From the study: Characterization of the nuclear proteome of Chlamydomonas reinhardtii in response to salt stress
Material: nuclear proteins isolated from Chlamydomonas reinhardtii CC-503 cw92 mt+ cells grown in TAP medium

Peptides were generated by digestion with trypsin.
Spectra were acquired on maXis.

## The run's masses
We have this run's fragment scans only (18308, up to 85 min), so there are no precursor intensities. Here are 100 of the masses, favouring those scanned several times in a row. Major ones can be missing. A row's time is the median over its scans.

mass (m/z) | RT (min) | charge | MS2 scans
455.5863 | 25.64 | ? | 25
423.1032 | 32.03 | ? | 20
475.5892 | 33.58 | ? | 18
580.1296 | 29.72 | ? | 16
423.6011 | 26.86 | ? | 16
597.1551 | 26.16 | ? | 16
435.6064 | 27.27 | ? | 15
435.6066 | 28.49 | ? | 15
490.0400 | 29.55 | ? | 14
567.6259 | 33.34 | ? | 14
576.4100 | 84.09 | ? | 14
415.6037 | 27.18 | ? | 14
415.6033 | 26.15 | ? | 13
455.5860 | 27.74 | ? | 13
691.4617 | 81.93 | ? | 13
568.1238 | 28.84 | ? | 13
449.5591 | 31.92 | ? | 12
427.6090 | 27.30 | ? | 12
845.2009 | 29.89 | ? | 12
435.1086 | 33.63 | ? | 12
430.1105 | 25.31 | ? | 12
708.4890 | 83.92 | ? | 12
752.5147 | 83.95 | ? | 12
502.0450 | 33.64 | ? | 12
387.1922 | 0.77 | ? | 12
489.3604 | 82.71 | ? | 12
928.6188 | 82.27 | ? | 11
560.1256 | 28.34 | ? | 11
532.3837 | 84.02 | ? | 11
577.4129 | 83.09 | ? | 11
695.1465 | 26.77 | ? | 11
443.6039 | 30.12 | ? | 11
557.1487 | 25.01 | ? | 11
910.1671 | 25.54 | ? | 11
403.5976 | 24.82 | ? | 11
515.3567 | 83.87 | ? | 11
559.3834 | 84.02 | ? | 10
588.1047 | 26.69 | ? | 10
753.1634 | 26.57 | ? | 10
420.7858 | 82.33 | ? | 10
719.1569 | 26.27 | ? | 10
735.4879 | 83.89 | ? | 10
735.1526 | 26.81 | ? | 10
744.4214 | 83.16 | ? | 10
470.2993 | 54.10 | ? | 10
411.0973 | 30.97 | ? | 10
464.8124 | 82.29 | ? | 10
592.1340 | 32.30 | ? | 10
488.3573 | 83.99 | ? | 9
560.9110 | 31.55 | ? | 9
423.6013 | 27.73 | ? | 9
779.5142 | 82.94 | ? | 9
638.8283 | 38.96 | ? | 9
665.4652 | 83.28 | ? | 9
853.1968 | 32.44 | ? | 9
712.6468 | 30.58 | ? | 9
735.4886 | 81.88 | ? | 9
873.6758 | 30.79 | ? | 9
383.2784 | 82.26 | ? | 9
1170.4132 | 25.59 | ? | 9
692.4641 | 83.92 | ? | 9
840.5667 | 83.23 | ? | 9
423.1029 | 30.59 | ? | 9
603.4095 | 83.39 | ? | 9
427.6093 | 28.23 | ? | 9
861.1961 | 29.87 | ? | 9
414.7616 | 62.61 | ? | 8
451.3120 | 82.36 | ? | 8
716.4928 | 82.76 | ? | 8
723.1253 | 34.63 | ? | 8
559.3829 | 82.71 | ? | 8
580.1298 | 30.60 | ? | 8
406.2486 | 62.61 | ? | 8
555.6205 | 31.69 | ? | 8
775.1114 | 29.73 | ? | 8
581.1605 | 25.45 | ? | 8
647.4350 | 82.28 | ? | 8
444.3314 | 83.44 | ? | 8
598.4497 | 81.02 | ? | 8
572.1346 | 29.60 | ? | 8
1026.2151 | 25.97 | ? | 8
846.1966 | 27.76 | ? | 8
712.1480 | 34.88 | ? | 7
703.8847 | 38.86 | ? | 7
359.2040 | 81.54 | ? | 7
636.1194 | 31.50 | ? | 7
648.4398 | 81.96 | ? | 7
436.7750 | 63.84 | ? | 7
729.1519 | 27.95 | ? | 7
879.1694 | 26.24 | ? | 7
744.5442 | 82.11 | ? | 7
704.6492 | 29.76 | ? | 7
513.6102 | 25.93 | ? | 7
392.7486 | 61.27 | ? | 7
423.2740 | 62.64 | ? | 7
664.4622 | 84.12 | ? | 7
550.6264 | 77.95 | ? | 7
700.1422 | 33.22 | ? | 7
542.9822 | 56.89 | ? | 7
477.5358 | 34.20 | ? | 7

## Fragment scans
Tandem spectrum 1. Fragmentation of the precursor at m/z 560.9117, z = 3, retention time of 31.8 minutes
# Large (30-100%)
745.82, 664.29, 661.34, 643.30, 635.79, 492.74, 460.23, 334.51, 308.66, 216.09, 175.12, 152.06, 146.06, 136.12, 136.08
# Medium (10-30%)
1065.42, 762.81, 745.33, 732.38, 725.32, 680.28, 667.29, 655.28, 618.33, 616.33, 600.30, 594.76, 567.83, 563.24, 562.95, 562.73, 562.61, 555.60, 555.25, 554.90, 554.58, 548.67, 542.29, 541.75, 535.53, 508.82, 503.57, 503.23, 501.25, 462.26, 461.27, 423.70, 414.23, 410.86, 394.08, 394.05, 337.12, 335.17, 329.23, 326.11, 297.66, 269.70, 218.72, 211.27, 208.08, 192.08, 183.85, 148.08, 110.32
Proposed sequence: [Acetyl]-MYGGGGDRGGDRGGGGGR
Reliability: highly likely
Protein: RRM domain-containing protein (CHLRE_06g278239v5, A8J8W6)
Identified fragments: 136.08 Y immonium | 664.29 y16-17^2+ | 460.23 y6 | 308.66 y7^2+ | 745.82 y17-17^2+ | 492.74 y11-17^2+ | 635.79 y15-17^2+ | 146.06 a1 | 175.12 y1 | 554.90 precursor-18^3+ | 555.25 precursor-17^3+ | 501.25 y11^2+ | 745.33 y17-18^2+ | 1065.42 b11 | 337.12 b2 | 616.33 y7

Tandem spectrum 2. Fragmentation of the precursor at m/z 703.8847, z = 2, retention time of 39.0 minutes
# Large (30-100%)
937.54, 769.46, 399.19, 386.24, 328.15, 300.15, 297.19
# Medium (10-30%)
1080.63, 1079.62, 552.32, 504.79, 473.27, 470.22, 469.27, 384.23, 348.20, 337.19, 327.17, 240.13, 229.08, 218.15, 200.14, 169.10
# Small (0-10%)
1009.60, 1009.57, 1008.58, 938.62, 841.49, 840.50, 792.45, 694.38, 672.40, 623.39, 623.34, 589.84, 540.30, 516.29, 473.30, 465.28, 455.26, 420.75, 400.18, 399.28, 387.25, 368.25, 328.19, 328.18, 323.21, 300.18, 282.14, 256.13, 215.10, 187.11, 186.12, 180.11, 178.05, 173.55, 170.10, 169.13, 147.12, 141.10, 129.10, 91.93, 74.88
Proposed sequence: [Acetyl]-ADVAAPAPAKSPAAK
Reliability: almost certain
Protein: Histone H1 (ch1, Q39576)
Identified fragments: 328.15 b3 | 399.19 b4 | 937.54 y10 | 300.15 a3 | 769.46 y8 | 386.24 y4 | 297.19 int. PAK | 229.08 b2 | 240.13 int. AAP | 384.23 int. PAKS | 169.10 int. AP | 218.15 y2 | 473.27 y5 | 200.14 y2-18 | 552.32 int. PAPAKS | 504.79 y11^2+ | 470.22 b5 | 1079.62 y12 | 469.27 y10^2+ | 141.10 int. AP-28 | 187.11 int. DV-28 | 455.26 y5-18 | 256.13 int. SPA | 215.10 int. DV | 1008.58 y11 | 672.40 y7 | 465.28 int. PAPAK | 840.50 y9 | 420.75 y9^2+ | 170.10 int. AP 13C | 540.30 y12^2+ | 589.84 y13^2+

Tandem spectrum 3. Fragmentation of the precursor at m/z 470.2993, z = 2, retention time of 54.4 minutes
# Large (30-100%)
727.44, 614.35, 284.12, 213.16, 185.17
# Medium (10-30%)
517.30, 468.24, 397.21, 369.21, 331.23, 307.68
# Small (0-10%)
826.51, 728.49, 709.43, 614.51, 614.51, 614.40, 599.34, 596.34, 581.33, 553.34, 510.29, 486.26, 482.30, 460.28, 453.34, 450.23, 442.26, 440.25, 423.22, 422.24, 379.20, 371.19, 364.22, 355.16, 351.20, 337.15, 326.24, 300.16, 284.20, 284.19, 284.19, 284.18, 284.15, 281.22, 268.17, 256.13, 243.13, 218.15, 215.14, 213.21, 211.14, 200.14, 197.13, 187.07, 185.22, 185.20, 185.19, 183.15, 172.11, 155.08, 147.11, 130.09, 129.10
Proposed sequence: LVLPGELAK
Reliability: highly likely
Protein: Histone H2B.3 (P54346) (or a close relative)
Identified fragments: 614.35 y6 | 185.17 a2 | 213.16 b2 | 727.44 y7 | 284.12 int. PGE | 397.21 int. LPGE | 468.24 int. PGELA | 517.30 y5 | 307.68 y6^2+ | 331.23 y3 | 218.15 y2 | 300.16 int. GEL | 155.08 int. PG | 364.22 y7^2+ | 826.51 y8 | 147.11 y1 | 596.34 y6-18 | 460.28 y4 | 709.43 y7-18 | 326.24 b3 | 243.13 int. EL | 211.14 int. LP | 371.19 int. GELA | 442.26 y4-18 | 187.07 int. GE | 183.15 int. LP-28 | 129.10 y1-18 | 200.14 y2-18 | 215.14 int. EL-28 | 130.09 y1-17 | 268.17 int. LPG

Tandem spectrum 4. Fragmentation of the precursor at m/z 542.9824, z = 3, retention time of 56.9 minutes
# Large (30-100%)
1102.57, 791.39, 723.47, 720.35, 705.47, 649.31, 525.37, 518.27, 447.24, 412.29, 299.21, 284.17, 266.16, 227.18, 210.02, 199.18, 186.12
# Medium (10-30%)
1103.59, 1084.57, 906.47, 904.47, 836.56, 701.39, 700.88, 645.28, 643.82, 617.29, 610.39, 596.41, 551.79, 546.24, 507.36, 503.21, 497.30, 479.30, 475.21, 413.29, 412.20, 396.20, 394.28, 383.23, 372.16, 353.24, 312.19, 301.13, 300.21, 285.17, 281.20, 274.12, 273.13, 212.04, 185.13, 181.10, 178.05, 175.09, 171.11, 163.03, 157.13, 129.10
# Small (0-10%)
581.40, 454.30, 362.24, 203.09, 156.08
Proposed sequence: LLGKIPTIAAMAYHK
Reliability: almost certain
Protein: Citrate synthase (CHLRE_03g149100v5, A0A2K3DVJ7)
Identified fragments: 199.18 a2 | 791.39 y7 | 186.12 int. GK | 720.35 y6 | 412.29 b4 | 723.47 b7 | 284.17 y2 | 299.21 int. LGK | 649.31 y5 | 525.37 b5 | 518.27 y4 | 447.24 y3 | 227.18 b2 | 266.16 y2-18 | 1102.57 y10 | 705.47 b7-18 | 301.13 int. YH | 836.56 b8 | 701.39 y13^2+ 13C | 700.88 y13^2+ | 274.12 int. AAM | 372.16 int. AYH | 273.13 int. YH-28 | 312.19 int. IPT | 904.47 y8 | 394.28 b4-18 | 129.10 y1-18 | 175.09 int. AM-28 | 171.11 int. LG | 396.20 y7^2+ | 551.79 y10^2+ | 507.36 b5-18 | 1084.57 y10-18 | 383.23 int. PTIA | 353.24 b7-18^2+ | 503.21 int. MAYH | 362.24 b7^2+ | 203.09 int. AM | 454.30 b9^2+

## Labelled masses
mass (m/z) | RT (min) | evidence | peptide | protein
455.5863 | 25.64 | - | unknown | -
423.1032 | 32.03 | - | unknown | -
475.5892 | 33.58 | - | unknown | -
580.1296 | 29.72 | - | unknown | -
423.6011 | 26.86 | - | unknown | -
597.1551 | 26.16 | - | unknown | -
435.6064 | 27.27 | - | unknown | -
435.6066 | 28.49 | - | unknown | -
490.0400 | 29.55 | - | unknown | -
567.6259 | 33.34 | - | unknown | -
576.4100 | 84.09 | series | probably an ethoxylated polymer, in a series 44.026 Da apart in neutral mass | -
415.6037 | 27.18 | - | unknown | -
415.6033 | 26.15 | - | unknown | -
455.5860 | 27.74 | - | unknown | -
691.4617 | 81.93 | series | probably an ethoxylated polymer, in a series 44.026 Da apart in neutral mass | -
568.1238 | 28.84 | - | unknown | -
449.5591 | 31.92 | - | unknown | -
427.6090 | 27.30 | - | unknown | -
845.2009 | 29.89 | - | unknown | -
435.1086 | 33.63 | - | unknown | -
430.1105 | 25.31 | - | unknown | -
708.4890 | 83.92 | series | probably an ethoxylated polymer, in a series 44.026 Da apart in neutral mass | -
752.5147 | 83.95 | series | probably an ethoxylated polymer, in a series 44.026 Da apart in neutral mass | -
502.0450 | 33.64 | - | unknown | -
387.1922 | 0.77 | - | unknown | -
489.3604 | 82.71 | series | probably an ethoxylated polymer, in a series 44.026 Da apart in neutral mass | -
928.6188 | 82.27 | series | probably an ethoxylated polymer, in a series 44.026 Da apart in neutral mass | -
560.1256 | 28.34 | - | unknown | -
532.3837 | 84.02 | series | probably an ethoxylated polymer, in a series 44.026 Da apart in neutral mass | -
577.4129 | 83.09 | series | probably an ethoxylated polymer, in a series 44.026 Da apart in neutral mass | -
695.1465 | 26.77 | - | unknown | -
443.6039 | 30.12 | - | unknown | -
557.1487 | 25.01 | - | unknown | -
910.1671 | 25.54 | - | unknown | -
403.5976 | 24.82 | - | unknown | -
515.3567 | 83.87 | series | probably an ethoxylated polymer, in a series 44.026 Da apart in neutral mass | -
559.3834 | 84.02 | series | probably an ethoxylated polymer, in a series 44.026 Da apart in neutral mass | -
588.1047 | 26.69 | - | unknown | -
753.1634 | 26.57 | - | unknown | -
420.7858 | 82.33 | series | probably an ethoxylated polymer, in a series 44.026 Da apart in neutral mass | -
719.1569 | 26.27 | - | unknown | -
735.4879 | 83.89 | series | probably an ethoxylated polymer, in a series 44.026 Da apart in neutral mass | -
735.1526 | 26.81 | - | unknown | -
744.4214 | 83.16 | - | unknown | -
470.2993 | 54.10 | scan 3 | LVLPGELAK | Histone H2B.3 (P54346) (or a close relative)
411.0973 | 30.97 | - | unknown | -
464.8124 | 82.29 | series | probably an ethoxylated polymer, in a series 44.026 Da apart in neutral mass | -
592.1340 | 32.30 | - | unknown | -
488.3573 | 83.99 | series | probably an ethoxylated polymer, in a series 44.026 Da apart in neutral mass | -
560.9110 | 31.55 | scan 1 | [Acetyl]-MYGGGGDRGGDRGGGGGR | RRM domain-containing protein (A8J8W6)
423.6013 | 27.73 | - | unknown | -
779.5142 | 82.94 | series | probably an ethoxylated polymer, in a series 44.026 Da apart in neutral mass | -
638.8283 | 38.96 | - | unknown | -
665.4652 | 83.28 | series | probably an ethoxylated polymer, in a series 44.026 Da apart in neutral mass | -
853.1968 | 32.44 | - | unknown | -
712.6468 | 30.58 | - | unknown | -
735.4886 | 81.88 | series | probably an ethoxylated polymer, in a series 44.026 Da apart in neutral mass | -
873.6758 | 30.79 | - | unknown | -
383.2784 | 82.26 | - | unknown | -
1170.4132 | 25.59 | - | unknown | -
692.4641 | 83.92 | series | probably an ethoxylated polymer, in a series 44.026 Da apart in neutral mass | -
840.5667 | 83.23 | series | probably an ethoxylated polymer, in a series 44.026 Da apart in neutral mass | -
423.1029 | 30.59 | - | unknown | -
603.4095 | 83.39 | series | probably an ethoxylated polymer, in a series 44.026 Da apart in neutral mass | -
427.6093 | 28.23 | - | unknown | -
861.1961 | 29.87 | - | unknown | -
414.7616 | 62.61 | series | probably an ethoxylated polymer, in a series 44.026 Da apart in neutral mass | -
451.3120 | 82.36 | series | probably an ethoxylated polymer, in a series 44.026 Da apart in neutral mass | -
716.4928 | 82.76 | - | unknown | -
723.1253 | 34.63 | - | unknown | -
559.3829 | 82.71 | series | probably an ethoxylated polymer, in a series 44.026 Da apart in neutral mass | -
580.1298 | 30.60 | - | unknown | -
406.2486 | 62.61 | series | probably an ethoxylated polymer, in a series 44.026 Da apart in neutral mass | -
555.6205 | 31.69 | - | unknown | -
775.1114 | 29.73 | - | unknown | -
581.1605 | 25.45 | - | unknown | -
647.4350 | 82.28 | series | probably an ethoxylated polymer, in a series 44.026 Da apart in neutral mass | -
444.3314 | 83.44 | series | probably an ethoxylated polymer, in a series 44.026 Da apart in neutral mass | -
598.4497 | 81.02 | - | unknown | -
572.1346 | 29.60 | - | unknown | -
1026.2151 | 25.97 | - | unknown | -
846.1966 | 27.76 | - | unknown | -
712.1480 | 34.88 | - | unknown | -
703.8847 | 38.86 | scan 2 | [Acetyl]-ADVAAPAPAKSPAAK | ch1
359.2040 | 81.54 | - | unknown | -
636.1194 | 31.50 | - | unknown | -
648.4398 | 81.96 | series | probably an ethoxylated polymer, in a series 44.026 Da apart in neutral mass | -
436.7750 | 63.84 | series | probably an ethoxylated polymer, in a series 44.026 Da apart in neutral mass | -
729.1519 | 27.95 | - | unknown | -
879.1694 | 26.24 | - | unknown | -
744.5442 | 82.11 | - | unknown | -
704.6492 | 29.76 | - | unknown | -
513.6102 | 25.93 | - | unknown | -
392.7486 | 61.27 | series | probably an ethoxylated polymer, in a series 44.026 Da apart in neutral mass | -
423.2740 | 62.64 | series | probably an ethoxylated polymer, in a series 44.026 Da apart in neutral mass | -
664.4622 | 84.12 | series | probably an ethoxylated polymer, in a series 44.026 Da apart in neutral mass | -
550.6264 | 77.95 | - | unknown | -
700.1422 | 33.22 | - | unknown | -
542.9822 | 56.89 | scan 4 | LLGKIPTIAAMAYHK | Citrate synthase (A0A2K3DVJ7)
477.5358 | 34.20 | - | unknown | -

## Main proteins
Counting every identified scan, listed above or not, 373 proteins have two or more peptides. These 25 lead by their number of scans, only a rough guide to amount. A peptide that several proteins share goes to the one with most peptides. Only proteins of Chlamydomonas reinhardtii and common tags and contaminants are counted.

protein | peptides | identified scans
Uncharacterized protein (CHLRE_06g259100v5, A0A2K3DMK6) | 61 | 110
Histone H2B.3 (P54346) (or a close relative) | 20 | 92
Tubulin beta-1/beta-2 chain (TUBB1, P04690) | 16 | 53
Citrate synthase (CHLRE_03g149100v5, A0A2K3DVJ7) | 15 | 37
DNA-directed RNA polymerase subunit (CHLRE_12g529600v5, A0A2K3D4R2) | 30 | 35
TNase-like domain-containing protein (CHLRE_01g048150v5, A0A2K3E7W0) | 19 | 34
Nop domain-containing protein (CHLRE_10g441400v5, A0A2K3DAI9) | 12 | 33
RRM domain-containing protein (CHLRE_01g026450v5, A8HQ72) | 16 | 32
Uncharacterized protein (CHLRE_02g081250v5, A0A2K3E0L8) | 17 | 31
RNA helicase (CHLRE_02g118300v5, A8JGT1) | 16 | 30
Ribulose bisphosphate carboxylase large chain (rbcL, P00877) | 12 | 29
Nucleolar protein 56 (CHLRE_12g525200v5, A0A2K3D4E7) | 14 | 28
Uncharacterized protein (CHLRE_02g095146v5, A8JEG6) | 7 | 28
Uncharacterized protein (CHLRE_13g586916v5, A8HUN2) | 13 | 27
rRNA 2'-O-methyltransferase fibrillarin (CHLRE_02g077300v5, A8IA86) | 12 | 26
RRM domain-containing protein (CHLRE_06g278239v5, A8J8W6) | 11 | 25
Tubulin alpha-1 chain (TUBA1, P09204) | 13 | 24
CBM20 domain-containing protein (CHLRE_12g492750v5, A0A2K3D1W5) | 20 | 23
Phosphofructokinase domain-containing protein (CHLRE_12g553250v5, A8IYM0) | 10 | 21
Uncharacterized protein (CHLRE_10g436550v5, A0A2K3DA85) | 7 | 21
Histone H2A (H2A-II, P50567) | 6 | 21
RRM domain-containing protein (CHLRE_02g084750v5, A0A2K3E0V2) | 13 | 20
RNA helicase (CHLRE_12g539100v5, A0A2K3D5D3) | 13 | 20
Phosphofructokinase domain-containing protein (CHLRE_06g262900v5, A8HX70) | 13 | 20
GRIP domain-containing protein (CHLRE_05g236050v5, A0A2K3DSS4) | 14 | 19